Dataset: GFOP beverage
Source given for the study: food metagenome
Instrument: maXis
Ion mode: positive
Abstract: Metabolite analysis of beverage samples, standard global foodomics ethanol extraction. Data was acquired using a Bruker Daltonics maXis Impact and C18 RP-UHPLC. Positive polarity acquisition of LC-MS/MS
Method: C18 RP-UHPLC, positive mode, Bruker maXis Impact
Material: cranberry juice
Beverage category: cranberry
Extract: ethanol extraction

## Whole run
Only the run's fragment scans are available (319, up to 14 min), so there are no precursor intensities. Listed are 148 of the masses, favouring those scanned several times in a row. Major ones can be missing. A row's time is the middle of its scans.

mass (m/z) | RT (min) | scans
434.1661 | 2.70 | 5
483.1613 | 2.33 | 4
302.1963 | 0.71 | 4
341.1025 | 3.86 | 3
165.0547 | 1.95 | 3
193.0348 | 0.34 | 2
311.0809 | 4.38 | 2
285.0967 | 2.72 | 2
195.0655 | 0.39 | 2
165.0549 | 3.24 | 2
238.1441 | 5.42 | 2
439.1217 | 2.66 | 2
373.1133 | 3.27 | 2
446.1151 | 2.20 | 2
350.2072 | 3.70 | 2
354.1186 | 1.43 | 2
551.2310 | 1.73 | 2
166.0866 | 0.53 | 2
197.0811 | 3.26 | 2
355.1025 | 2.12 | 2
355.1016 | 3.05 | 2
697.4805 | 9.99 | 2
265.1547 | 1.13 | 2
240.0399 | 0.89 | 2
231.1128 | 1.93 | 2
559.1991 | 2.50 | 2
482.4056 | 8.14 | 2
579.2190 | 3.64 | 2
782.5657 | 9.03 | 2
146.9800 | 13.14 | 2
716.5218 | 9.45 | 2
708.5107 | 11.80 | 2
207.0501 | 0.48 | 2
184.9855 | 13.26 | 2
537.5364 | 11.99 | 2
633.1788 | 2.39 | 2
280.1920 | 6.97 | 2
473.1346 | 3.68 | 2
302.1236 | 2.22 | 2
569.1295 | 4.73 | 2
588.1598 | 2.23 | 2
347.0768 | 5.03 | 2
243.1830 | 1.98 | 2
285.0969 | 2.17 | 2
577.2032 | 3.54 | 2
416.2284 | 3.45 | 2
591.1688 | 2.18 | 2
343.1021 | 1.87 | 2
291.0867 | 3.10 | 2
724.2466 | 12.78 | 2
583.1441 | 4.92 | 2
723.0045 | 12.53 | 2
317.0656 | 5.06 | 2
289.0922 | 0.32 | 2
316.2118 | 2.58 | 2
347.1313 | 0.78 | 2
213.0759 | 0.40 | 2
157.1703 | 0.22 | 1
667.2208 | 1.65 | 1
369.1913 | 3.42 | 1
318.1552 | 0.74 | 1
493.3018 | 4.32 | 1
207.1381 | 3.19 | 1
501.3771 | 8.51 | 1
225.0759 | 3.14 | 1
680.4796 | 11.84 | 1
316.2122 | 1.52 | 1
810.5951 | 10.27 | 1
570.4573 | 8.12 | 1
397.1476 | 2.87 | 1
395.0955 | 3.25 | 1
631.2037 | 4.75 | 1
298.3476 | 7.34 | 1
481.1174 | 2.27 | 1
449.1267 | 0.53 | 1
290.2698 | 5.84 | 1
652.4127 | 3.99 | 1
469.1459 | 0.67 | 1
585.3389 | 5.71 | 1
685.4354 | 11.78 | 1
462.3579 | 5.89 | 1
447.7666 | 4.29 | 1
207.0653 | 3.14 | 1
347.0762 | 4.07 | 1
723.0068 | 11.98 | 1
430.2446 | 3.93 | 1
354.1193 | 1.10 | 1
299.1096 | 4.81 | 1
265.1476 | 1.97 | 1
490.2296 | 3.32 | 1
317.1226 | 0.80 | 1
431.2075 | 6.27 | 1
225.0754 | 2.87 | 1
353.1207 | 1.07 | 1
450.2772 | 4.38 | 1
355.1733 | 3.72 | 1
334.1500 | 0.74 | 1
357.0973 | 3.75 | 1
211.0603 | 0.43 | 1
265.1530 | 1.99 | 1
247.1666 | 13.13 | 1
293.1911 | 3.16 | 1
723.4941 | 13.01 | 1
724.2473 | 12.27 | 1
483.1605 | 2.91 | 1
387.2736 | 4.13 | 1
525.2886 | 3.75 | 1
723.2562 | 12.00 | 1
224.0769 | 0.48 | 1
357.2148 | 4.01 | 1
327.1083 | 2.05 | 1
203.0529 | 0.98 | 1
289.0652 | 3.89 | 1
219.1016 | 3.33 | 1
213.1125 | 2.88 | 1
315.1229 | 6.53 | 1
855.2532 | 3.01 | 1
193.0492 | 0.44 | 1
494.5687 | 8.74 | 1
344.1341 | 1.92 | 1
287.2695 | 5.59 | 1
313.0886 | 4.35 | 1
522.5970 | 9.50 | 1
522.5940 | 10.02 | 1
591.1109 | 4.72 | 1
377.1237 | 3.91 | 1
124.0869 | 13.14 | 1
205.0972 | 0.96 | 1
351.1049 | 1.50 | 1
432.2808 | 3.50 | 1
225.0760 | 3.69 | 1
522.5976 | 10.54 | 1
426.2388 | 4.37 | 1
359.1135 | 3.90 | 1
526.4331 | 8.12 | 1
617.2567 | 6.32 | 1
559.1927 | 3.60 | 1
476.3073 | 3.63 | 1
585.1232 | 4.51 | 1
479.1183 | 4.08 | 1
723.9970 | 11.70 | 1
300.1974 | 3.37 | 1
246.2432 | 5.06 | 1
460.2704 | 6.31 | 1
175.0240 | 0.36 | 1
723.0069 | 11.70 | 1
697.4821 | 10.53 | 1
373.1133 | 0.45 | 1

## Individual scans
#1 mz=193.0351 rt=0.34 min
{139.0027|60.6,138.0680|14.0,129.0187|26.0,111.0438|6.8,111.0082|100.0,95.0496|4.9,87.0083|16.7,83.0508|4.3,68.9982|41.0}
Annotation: [M+H]+, C6H8O7, O=C(O)CC(O)(CC(=O)O)C(=O)O, Citric acid [level 2]. Belongs to Organic acids and derivatives / Carboxylic acids and derivatives.
Peak formulas, by exact mass: 129.0187 C5H5O4+ | 111.0082 C5H3O3+ | 87.0083 C3H3O3+

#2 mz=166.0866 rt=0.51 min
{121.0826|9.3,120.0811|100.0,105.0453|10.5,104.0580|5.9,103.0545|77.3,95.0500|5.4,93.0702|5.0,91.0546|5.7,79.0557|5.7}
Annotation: [M+H]+, C9H11NO2, NC(Cc1ccccc1)C(=O)O, Phenylalanine [level 2]. Belongs to Carboxylic acids and derivatives.
Peak formulas, by exact mass: 120.0811 C8H10N+ phenylalanine immonium | 103.0545 C8H7+ | 95.0500 C6H7O+ | 93.0702 C7H9+ (piece *Cc1ccccc1) | 91.0546 C7H7+ benzyl/tropylium

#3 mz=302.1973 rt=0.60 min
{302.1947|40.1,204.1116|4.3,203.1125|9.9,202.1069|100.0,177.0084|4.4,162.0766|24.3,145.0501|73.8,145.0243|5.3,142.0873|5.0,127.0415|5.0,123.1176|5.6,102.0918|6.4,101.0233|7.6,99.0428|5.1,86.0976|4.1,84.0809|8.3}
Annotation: Likely CC1(C)CC(O)CC(C)(C)N1CCOC(=O)CCC(=O)O (C15H27NO5, [M+H]+). (p = 0.71).
Peak formulas, by exact mass: 302.1947 C15H28NO5+ (precursor) | 202.1069 C9H16NO4+ | 162.0766 C6H12NO4+ | 145.0501 C6H9O4+ (piece *CCOC(=O)CCC(=O)O) | 142.0873 C7H12NO2+ | 123.1176 C9H15+ | 102.0918 C5H12NO+ | 101.0233 C4H5O3+ (piece *C(=O)CCC(=O)O) | 84.0809 C5H10N+ tetrahydropyridinium (piperidine type)
Structure candidates for C15H27NO5 [M+H]+, most likely first: CC1(C)CC(O)CC(C)(C)N1CCOC(=O)CCC(=O)O, p=0.71 | not listed, p=0.29

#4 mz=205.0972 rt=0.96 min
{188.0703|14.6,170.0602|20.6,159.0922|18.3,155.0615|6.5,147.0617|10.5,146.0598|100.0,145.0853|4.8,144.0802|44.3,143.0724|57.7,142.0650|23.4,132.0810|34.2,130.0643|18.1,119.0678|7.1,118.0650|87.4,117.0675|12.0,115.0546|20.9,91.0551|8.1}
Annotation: Tryptophan, C11H12N2O2, [M+H]+, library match (level 2). SMILES NC(Cc1c[nH]c2ccccc12)C(=O)O. Class: Indoles and derivatives.
Peak formulas, by exact mass: 188.0703 C11H10NO2+ | 170.0602 C11H8NO+ | 159.0922 C10H11N2+ tryptophan immonium | 146.0598 C9H8NO+ | 144.0802 C10H10N+ | 143.0724 C10H9N+• | 142.0650 C10H8N+ | 132.0810 C9H10N+ (piece *Cc1c[nH]c2ccccc12) | 130.0643 C9H8N+ indolylmethyl (quinolinium) | 118.0650 C8H8N+ (piece *c1c[nH]c2ccccc12) | 115.0546 C9H7+ | 91.0551 C7H7+

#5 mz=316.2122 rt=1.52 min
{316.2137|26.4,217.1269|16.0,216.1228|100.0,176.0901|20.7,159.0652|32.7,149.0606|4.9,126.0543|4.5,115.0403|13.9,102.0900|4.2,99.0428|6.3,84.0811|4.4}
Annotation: Tentatively COC(=O)CCC(=O)OCCN1C(C)(C)CC(O)CC1(C)C (C16H29NO5, [M+H]+). (p = 0.64).
Peak formulas, by exact mass: 316.2137 C16H30NO5+ (precursor) | 216.1228 C10H18NO4+ | 159.0652 C7H11O4+ | 149.0606 C9H9O2+ | 126.0543 C6H8NO2+ | 84.0811 C5H10N+
Structure candidates for C16H29NO5 [M+H]+, most likely first: COC(=O)CCC(=O)OCCN1C(C)(C)CC(O)CC1(C)C, p=0.64 | C=C(CC(=O)OC)OOCCN1C(C)(C)CC(O)CC1(C)C, p=0.06 | COC(=O)CCC(=O)OCCN1C(C)(C)CCC(O)C1(C)C, p=0.03 | not listed, p=0.27

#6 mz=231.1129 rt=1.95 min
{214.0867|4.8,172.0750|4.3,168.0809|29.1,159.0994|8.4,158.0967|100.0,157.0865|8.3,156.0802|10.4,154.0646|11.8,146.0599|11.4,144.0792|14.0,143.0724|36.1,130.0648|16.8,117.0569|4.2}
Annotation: Neutral formula C13H14N2O2 ([M+H]+); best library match Tetrahydroharman-3-carboxylic acid, SMILES CC1NC(C(=O)O)Cc2c1[nH]c1ccccc21. Class: Harmala alkaloids.
Peak formulas, by exact mass: 214.0867 C13H12NO2+ | 168.0809 C12H10N+ | 158.0967 C11H12N+ | 156.0802 C11H10N+ | 154.0646 C11H8N+ | 146.0599 C9H8NO+ | 143.0724 C10H9N+• | 130.0648 C9H8N+ indolylmethyl (quinolinium)

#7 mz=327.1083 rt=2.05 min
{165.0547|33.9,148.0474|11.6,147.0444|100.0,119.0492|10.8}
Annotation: [M+H]+ of C15H18O8; probably Coumaroyl Hexoside, O=C(C=Cc1ccc(O)cc1)OC1OC(CO)C(O)C(O)C1O or a near isomer. (p = 0.80). Class: Cinnamic acids and derivatives.
Peak formulas, by exact mass: 165.0547 C9H9O3+ | 147.0444 C9H7O2+ | 119.0492 C8H7O+
Structure candidates for C15H18O8 [M+H]+, most likely first: Coumaroyl Hexoside, O=C(C=Cc1ccc(O)cc1)OC1OC(CO)C(O)C(O)C1O, p=0.16 | O=C(O)C=Cc1ccc(OC2OC(CO)C(O)C(O)C2O)cc1, p=0.07 | O=C(C=Cc1ccccc1O)OC1OC(CO)C(O)C(O)C1O, p=0.04 | O=C(C=Cc1ccc(O)cc1)OCC1OC(O)C(O)C(O)C1O, p=0.03 | O=c1ccc2c(o1)CC(OC1OC(CO)C(O)C(O)C1O)C=C2, p=0.03 | not listed, p=0.67

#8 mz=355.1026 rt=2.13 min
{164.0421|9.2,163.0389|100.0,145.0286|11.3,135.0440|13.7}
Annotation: C16H18O9, seen as [M+H]+. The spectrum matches Chlorogenic Acid, O=C(C=Cc1ccc(O)c(O)c1)OC1CC(O)(C(=O)O)CC(O)C1O (MSI level 2). The spectrum does not separate it from Cryptochlorogenic acid (O=C(C=Cc1ccc(O)c(O)c1)OC1C(O)CC(O)(C(=O)O)CC1O). (Organic oxygen compounds / Organooxygen compounds).
Peak formulas, by exact mass: 163.0389 C9H7O3+ | 145.0286 C9H5O2+ | 135.0440 C8H7O2+

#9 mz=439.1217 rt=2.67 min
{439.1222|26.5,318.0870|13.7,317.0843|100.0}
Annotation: Tentatively O=C(OC1OC(COC2OCC(O)C(O)C2O)C(O)C(O)C1O)c1ccccc1 or a related isomer (C18H24O11, [M+Na]+). This ion alone may not settle the call. (p = 0.50).
Peak formulas, by exact mass: 439.1222 C18H24NaO11+ (precursor) | 317.0843 C11H18NaO9+

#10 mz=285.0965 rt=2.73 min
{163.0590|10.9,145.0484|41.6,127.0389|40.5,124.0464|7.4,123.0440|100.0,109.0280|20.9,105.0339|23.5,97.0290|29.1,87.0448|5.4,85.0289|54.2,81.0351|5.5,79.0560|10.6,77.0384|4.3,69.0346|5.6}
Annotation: [M+H]+ of C13H16O7; probably Benzoyl-beta-D-glucoside, O=C(OC1OC(CO)C(O)C(O)C1O)c1ccccc1 or a near isomer. (p = 0.84). Class: Organooxygen compounds.
Peak formulas, by exact mass: 127.0389 C6H7O3+ | 123.0440 C7H7O2+ | 109.0280 C6H5O2+ | 105.0339 C7H5O+ | 97.0290 C5H5O2+ | 87.0448 C4H7O2+ | 85.0289 C4H5O2+ | 77.0384 C6H5+
Structure candidates for C13H16O7 [M+H]+, most likely first: Benzoyl-beta-D-glucoside, O=C(OC1OC(CO)C(O)C(O)C1O)c1ccccc1, p=0.37 | not listed, p=0.63

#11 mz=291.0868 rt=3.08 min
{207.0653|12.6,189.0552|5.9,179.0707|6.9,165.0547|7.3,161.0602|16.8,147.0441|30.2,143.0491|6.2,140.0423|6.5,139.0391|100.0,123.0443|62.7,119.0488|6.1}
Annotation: epicatechin, C15H14O6, [M+H]+, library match (level 2). SMILES Oc1cc(O)c2c(c1)OC(c1ccc(O)c(O)c1)C(O)C2 Alternative with the same formula: 3`,4,4`,5,7-Pentahydroxyflavan (Oc1cc(O)c2c(c1)OC(c1ccc(O)c(O)c1)CC2O). (Flavonoids).
Peak formulas, by exact mass: 207.0653 C11H11O4+ | 189.0552 C11H9O3+ | 179.0707 C10H11O3+ | 165.0547 C9H9O3+ | 161.0602 C10H9O2+ | 147.0441 C9H7O2+ | 143.0491 C10H7O+ | 139.0391 C7H7O3+ | 123.0443 C7H7O2+ | 119.0488 C8H7O+

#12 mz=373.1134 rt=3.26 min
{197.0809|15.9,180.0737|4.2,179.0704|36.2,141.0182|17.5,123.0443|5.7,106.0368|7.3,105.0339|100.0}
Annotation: Level 2: 6-(3-benzoyloxy-2-hydroxypropoxy)-3,4,5-trihydroxyoxane-2-carboxylic acid | C16H20O10 | [M+H]+ | OC(COC(=O)c1ccccc1)COC1OC(C(=O)O)C(O)C(O)C1O Regioisomers cannot be ruled out by MS2. Compound class: Organooxygen compounds.
Peak formulas, by exact mass: 197.0809 C10H13O4+ | 179.0704 C10H11O3+ | 141.0182 C6H5O4+ | 123.0443 C7H7O2+ | 105.0339 C7H5O+

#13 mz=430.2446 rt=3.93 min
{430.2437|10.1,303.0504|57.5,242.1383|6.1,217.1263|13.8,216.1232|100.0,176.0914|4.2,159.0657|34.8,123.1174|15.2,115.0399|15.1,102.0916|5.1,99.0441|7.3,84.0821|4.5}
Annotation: Likely COC(=O)CCC(=O)OCCN1C(C)(C)CC(OC(=O)CCC(=O)OC)CC1(C)C (C21H35NO8, [M+H]+). (p = 0.77). Class: Carboxylic acids and derivatives.
Peak formulas, by exact mass: 430.2437 C21H36NO8+ (precursor) | 242.1383 C12H20NO4+ | 216.1232 C10H18NO4+ | 176.0914 C7H14NO4+ | 159.0657 C7H11O4+ (piece *CCOC(=O)CCC(=O)OC) | 123.1174 C9H15+ | 115.0399 C5H7O3+ (piece *C(=O)CCC(=O)OC) | 102.0916 C5H12NO+ | 99.0441 C5H7O2+
Structure candidates for C21H35NO8 [M+H]+, most likely first: COC(=O)CCC(=O)OCCN1C(C)(C)CC(OC(=O)CCC(=O)OC)CC1(C)C, p=0.77 | not listed, p=0.23

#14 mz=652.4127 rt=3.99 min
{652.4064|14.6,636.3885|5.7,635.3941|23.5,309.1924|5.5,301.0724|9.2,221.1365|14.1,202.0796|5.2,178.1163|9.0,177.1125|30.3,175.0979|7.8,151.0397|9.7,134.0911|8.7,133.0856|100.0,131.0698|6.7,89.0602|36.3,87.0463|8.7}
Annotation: Likely HO-PEG14-OH, OCCOCCOCCOCCOCCOCCOCCOCCOCCOCCOCCOCCOCCOCCO (C28H58O15, [M+NH4]+). (p = 0.85). Class: Organooxygen compounds.
Peak formulas, by exact mass: 652.4064 C28H62NO15+ (precursor) | 177.1125 C8H17O4+ (piece *CCOCCOCCOCCO) | 151.0397 C8H7O3+ | 133.0856 C6H13O3+ (piece *CCOCCOCCO) | 131.0698 C6H11O3+ | 89.0602 C4H9O2+ (piece *CCOCCO)
Structure candidates for C28H58O15 [M+NH4]+, most likely first: HO-PEG14-OH, OCCOCCOCCOCCOCCOCCOCCOCCOCCOCCOCCOCCOCCOCCO, p=0.85 | not listed, p=0.15

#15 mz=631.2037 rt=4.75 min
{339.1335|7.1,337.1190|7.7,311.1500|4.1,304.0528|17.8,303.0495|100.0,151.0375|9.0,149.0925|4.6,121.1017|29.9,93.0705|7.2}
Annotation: Tentatively Cypellogin A, CC(C)(O)C1CC=C(C(=O)OCC2OC(Oc3c(-c4ccc(O)c(O)c4)oc4cc(O)cc(O)c4c3=O)C(O)C(O)C2O)CC1 or a related isomer (C31H34O14, [M+H]+). (p = 0.52). Class: Flavonoids.
Peak formulas, by exact mass: 311.1500 C16H23O6+ | 303.0495 C15H11O7+ | 121.1017 C9H13+ | 93.0705 C7H9+

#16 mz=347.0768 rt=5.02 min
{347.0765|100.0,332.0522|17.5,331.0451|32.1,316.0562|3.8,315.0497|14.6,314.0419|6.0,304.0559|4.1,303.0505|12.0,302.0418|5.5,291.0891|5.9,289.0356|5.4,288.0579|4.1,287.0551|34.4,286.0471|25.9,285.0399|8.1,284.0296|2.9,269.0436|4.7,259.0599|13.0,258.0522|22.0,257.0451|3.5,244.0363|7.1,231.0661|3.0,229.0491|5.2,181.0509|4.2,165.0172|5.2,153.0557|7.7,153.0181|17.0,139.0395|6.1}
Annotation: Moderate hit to Syringetin, COc1cc(-c2oc3cc(O)cc(O)c3c(=O)c2O)cc(OC)c1O; C17H14O8 as [M+H]+. The formula is firmer than the structure. Belongs to Phenylpropanoids and polyketides > Flavonoids.
Peak formulas, by exact mass: 347.0765 C17H15O8+ (precursor) | 332.0522 C16H12O8+• | 331.0451 C16H11O8+ | 315.0497 C16H11O7+ | 314.0419 C16H10O7+• | 303.0505 C15H11O7+ | 302.0418 C15H10O7+• | 287.0551 C15H11O6+ | 286.0471 C15H10O6+• | 285.0399 C15H9O6+ | 269.0436 C15H9O5+ | 259.0599 C14H11O5+ | 258.0522 C14H10O5+• | 257.0451 C14H9O5+ | 244.0363 C13H8O5+• | 231.0661 C13H11O4+ | 229.0491 C13H9O4+ | 153.0181 C7H5O4+ | 139.0395 C7H7O3+

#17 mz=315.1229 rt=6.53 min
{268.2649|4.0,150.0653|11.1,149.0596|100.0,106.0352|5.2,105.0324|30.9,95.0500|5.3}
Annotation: Tentatively Diethylene glycol dibenzoate, O=C(OCCOCCOC(=O)c1ccccc1)c1ccccc1 or a related isomer (C18H18O5, [M+H]+). This scan alone may not settle the call. (p = 0.69).
Peak formulas, by exact mass: 149.0596 C9H9O2+ | 95.0500 C6H7O+
Structure candidates for C18H18O5 [M+H]+, most likely first: Diethylene glycol dibenzoate, O=C(OCCOCCOC(=O)c1ccccc1)c1ccccc1, p=0.36 | not listed, p=0.64

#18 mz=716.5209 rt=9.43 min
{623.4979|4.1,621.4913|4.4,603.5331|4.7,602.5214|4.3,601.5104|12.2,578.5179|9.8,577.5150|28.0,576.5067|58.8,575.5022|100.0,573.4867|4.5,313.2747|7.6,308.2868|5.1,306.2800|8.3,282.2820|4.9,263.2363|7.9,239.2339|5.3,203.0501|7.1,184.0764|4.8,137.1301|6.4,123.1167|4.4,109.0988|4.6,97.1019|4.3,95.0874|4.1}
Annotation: Lipid: PE 34:2 (C39H74NO8P, [M+H]+).
Peak formulas, by exact mass: 575.5022 C37H67O4+ | 573.4867 C37H65O4+ | 313.2747 C19H37O3+ | 306.2800 C20H36NO+ | 263.2363 C18H31O+ | 184.0764 C12H10NO+ | 123.1167 C9H15+ | 97.1019 C7H13+

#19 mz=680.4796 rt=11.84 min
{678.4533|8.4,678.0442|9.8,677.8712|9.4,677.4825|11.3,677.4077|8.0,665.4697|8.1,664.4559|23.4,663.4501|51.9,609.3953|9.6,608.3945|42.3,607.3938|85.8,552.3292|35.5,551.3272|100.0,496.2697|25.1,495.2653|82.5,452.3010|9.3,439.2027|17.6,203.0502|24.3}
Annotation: Likely Tris(2,4-di-tert-butylphenyl)phosphate, CC(C)(C)c1ccc(OP(=O)(Oc2ccc(C(C)(C)C)cc2C(C)(C)C)Oc2ccc(C(C)(C)C)cc2C(C)(C)C)c(C(C)(C)C)c1 (C42H63O4P, [M+NH4]+).

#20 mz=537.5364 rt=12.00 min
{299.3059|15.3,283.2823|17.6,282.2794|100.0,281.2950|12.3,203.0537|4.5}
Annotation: Tentatively N-[2-(hexadecanoylamino)ethyl]hexadecanamide, CCCCCCCCCCCCCCCC(=O)NCCNC(=O)CCCCCCCCCCCCCCC or a related isomer (C34H68N2O2, [M+H]+). (p = 0.68). Class: Fatty Acyls.
Peak formulas, by exact mass: 299.3059 C18H39N2O+ | 282.2794 C18H36NO+ | 281.2950 C18H37N2+

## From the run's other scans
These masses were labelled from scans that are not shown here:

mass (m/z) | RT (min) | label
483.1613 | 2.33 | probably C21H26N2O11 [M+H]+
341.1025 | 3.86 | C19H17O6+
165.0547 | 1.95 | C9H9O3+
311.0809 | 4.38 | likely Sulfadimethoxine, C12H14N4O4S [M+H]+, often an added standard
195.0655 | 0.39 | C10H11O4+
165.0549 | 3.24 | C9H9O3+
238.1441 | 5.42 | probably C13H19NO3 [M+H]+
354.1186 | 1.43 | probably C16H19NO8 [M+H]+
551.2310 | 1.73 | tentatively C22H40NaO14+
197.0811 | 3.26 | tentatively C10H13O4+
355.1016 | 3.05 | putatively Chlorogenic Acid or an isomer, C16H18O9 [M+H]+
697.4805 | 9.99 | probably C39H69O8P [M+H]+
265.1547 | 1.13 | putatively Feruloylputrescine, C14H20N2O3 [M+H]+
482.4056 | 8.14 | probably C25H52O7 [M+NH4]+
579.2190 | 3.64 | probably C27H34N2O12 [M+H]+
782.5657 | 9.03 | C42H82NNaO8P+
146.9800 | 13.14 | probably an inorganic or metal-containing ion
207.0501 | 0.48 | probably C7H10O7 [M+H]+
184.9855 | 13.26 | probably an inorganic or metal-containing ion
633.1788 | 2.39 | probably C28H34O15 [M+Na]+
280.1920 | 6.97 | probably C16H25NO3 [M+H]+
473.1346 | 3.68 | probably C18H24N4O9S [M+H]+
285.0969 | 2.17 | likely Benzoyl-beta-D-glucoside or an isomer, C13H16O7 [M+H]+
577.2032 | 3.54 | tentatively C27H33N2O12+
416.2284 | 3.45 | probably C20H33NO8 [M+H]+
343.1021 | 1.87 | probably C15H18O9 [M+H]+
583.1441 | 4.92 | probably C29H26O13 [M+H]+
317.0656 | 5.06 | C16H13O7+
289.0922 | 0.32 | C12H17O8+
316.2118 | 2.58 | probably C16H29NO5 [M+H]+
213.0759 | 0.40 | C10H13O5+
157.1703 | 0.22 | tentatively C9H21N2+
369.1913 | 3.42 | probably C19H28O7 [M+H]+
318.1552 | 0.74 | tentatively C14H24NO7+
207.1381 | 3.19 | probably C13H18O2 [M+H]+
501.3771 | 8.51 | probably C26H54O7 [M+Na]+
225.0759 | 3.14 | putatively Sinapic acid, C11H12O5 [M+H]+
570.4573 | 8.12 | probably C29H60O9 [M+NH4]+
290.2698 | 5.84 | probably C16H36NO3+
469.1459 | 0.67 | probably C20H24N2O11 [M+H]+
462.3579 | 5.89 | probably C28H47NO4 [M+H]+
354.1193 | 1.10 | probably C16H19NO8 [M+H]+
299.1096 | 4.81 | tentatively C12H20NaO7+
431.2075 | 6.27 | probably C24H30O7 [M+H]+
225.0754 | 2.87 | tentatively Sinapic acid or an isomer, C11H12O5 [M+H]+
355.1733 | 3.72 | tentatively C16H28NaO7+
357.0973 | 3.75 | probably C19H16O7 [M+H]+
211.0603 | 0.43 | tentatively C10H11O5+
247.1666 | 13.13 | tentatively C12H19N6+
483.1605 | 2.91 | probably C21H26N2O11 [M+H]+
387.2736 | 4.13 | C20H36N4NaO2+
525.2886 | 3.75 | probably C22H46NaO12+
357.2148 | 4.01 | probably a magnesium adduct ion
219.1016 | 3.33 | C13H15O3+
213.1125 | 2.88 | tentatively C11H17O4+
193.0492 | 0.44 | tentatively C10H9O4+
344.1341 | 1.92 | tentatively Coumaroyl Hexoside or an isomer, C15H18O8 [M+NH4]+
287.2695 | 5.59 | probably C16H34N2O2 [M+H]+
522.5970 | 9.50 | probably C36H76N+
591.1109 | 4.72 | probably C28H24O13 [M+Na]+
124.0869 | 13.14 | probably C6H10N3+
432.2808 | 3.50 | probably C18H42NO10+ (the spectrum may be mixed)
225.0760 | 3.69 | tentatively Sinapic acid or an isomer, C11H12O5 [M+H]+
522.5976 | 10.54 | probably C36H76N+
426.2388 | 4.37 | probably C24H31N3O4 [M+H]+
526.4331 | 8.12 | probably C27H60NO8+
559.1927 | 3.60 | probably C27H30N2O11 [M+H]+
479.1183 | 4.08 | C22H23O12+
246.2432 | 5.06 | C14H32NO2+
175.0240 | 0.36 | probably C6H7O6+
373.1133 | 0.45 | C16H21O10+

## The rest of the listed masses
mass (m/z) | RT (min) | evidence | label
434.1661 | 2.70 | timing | probably [M+NH4]+ of the molecule that gives 439.1217 (C18H24O11)
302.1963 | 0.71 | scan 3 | likely CC1(C)CC(O)CC(C)(C)N1CCOC(=O)CCC(=O)O, C15H27NO5 [M+H]+, usually a lab contaminant
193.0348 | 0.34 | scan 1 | putatively Citric acid, C6H8O7 [M+H]+
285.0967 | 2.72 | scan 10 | likely Benzoyl-beta-D-glucoside or an isomer, C13H16O7 [M+H]+
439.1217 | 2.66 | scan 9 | tentatively O=C(OC1OC(COC2OCC(O)C(O)C2O)C(O)C(O)C1O)c1ccccc1 or an isomer, C18H24O11 [M+Na]+
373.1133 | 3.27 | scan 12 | putatively 6-(3-benzoyloxy-2-hydroxypropoxy)-3,4,5-trihydroxyoxane-2-carboxylic acid or an isomer, C16H20O10 [M+H]+
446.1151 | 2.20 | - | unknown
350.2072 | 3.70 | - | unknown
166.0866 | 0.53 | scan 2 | putatively Phenylalanine, C9H11NO2 [M+H]+
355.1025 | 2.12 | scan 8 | putatively Chlorogenic Acid or an isomer, C16H18O9 [M+H]+
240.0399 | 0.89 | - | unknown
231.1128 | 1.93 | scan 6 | putatively Tetrahydroharman-3-carboxylic acid, C13H14N2O2 [M+H]+
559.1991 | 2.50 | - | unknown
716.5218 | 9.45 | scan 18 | PE 34:2, C39H74NO8P [M+H]+
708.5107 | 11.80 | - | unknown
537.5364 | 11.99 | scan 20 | tentatively N-[2-(hexadecanoylamino)ethyl]hexadecanamide or an isomer, C34H68N2O2 [M+H]+, usually a lab contaminant
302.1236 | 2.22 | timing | probably [M+NH4]+ of the molecule that gives 285.0969 (likely Benzoyl-beta-D-glucoside or an isomer)
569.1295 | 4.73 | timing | probably [M+H]+ of the molecule that gives 591.1109 (C28H24O13)
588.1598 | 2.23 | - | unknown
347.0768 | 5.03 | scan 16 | tentatively Syringetin or an isomer, C17H14O8 [M+H]+
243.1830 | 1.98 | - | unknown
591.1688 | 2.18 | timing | probably [2M+Na]+ of the molecule that gives 285.0969 (likely Benzoyl-beta-D-glucoside or an isomer)
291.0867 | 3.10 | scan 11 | putatively epicatechin or an isomer, C15H14O6 [M+H]+
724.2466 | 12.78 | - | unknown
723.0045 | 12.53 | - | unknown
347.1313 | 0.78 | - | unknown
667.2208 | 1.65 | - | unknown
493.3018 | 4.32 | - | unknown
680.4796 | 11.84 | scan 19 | likely Tris(2,4-di-tert-butylphenyl)phosphate, C42H63O4P [M+NH4]+, usually a lab contaminant
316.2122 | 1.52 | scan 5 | tentatively COC(=O)CCC(=O)OCCN1C(C)(C)CC(O)CC1(C)C, C16H29NO5 [M+H]+, usually a lab contaminant
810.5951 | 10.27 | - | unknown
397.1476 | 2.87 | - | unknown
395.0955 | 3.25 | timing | probably [M+Na]+ of the molecule that gives 373.1133 (C16H20O10)
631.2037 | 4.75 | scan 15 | tentatively Cypellogin A or an isomer, C31H34O14 [M+H]+
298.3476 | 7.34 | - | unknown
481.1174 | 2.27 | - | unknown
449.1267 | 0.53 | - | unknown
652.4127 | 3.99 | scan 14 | likely HO-PEG14-OH, C28H58O15 [M+NH4]+, usually a lab contaminant
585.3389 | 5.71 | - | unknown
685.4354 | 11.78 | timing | probably [M+Na]+ of the molecule that gives 680.4796 (likely Tris(2,4-di-tert-butylphenyl)phosphate), usually a lab contaminant
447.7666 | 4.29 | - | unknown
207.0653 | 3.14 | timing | probably [M+H-H2O]+ of the molecule that gives 225.0759 (putatively Sinapic acid)
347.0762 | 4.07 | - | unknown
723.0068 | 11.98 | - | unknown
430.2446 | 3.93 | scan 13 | likely COC(=O)CCC(=O)OCCN1C(C)(C)CC(OC(=O)CCC(=O)OC)CC1(C)C, C21H35NO8 [M+H]+, usually a lab contaminant
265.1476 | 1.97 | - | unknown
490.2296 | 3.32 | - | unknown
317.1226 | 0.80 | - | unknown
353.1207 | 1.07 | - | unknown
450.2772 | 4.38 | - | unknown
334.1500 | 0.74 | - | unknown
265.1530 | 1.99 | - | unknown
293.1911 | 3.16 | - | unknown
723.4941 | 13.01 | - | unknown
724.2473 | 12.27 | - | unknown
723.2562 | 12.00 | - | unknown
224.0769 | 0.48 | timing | probably [M+NH4]+ of the molecule that gives 207.0501 (C7H10O7)
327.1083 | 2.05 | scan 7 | likely Coumaroyl Hexoside or an isomer, C15H18O8 [M+H]+
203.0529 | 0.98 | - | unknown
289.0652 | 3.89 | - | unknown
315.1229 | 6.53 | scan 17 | tentatively Diethylene glycol dibenzoate or an isomer, C18H18O5 [M+H]+, usually a lab contaminant
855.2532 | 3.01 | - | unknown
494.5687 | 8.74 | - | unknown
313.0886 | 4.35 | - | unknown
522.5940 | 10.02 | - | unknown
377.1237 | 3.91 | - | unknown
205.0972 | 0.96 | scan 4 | putatively Tryptophan, C11H12N2O2 [M+H]+
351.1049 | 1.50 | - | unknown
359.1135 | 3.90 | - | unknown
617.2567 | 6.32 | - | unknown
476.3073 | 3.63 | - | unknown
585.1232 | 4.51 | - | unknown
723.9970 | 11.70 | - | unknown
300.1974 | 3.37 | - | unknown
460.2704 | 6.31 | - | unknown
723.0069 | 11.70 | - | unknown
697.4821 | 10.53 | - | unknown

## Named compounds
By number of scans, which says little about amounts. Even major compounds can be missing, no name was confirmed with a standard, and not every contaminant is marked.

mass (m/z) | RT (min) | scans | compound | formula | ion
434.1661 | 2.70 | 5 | tentatively O=C(OC1OC(COC2OCC(O)C(O)C2O)C(O)C(O)C1O)c1ccccc1 or an isomer | C18H24O11 | probably [M+NH4]+
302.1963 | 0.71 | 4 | likely CC1(C)CC(O)CC(C)(C)N1CCOC(=O)CCC(=O)O, usually a lab contaminant | C15H27NO5 | [M+H]+
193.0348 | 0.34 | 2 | putatively Citric acid | C6H8O7 | [M+H]+
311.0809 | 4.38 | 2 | likely Sulfadimethoxine, often an added standard | C12H14N4O4S | [M+H]+
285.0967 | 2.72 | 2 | likely Benzoyl-beta-D-glucoside or an isomer | C13H16O7 | [M+H]+
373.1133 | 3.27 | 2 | putatively 6-(3-benzoyloxy-2-hydroxypropoxy)-3,4,5-trihydroxyoxane-2-carboxylic acid or an isomer | C16H20O10 | [M+H]+
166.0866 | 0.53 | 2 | putatively Phenylalanine | C9H11NO2 | [M+H]+
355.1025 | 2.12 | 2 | putatively Chlorogenic Acid or an isomer | C16H18O9 | [M+H]+
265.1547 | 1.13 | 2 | putatively Feruloylputrescine | C14H20N2O3 | [M+H]+
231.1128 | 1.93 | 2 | putatively Tetrahydroharman-3-carboxylic acid | C13H14N2O2 | [M+H]+
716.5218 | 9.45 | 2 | PE 34:2 | C39H74NO8P | [M+H]+
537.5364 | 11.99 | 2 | tentatively N-[2-(hexadecanoylamino)ethyl]hexadecanamide or an isomer, usually a lab contaminant | C34H68N2O2 | [M+H]+
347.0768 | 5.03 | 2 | tentatively Syringetin or an isomer | C17H14O8 | [M+H]+
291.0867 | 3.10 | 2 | putatively epicatechin or an isomer | C15H14O6 | [M+H]+
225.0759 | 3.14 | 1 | putatively Sinapic acid | C11H12O5 | [M+H]+
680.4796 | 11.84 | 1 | likely Tris(2,4-di-tert-butylphenyl)phosphate, usually a lab contaminant | C42H63O4P | [M+NH4]+
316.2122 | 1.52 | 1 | tentatively COC(=O)CCC(=O)OCCN1C(C)(C)CC(O)CC1(C)C, usually a lab contaminant | C16H29NO5 | [M+H]+
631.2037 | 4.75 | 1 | tentatively Cypellogin A or an isomer | C31H34O14 | [M+H]+
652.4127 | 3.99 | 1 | likely HO-PEG14-OH, usually a lab contaminant | C28H58O15 | [M+NH4]+
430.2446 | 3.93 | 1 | likely COC(=O)CCC(=O)OCCN1C(C)(C)CC(OC(=O)CCC(=O)OC)CC1(C)C, usually a lab contaminant | C21H35NO8 | [M+H]+
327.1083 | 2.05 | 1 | likely Coumaroyl Hexoside or an isomer | C15H18O8 | [M+H]+
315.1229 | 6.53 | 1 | tentatively Diethylene glycol dibenzoate or an isomer, usually a lab contaminant | C18H18O5 | [M+H]+
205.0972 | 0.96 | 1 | putatively Tryptophan | C11H12N2O2 | [M+H]+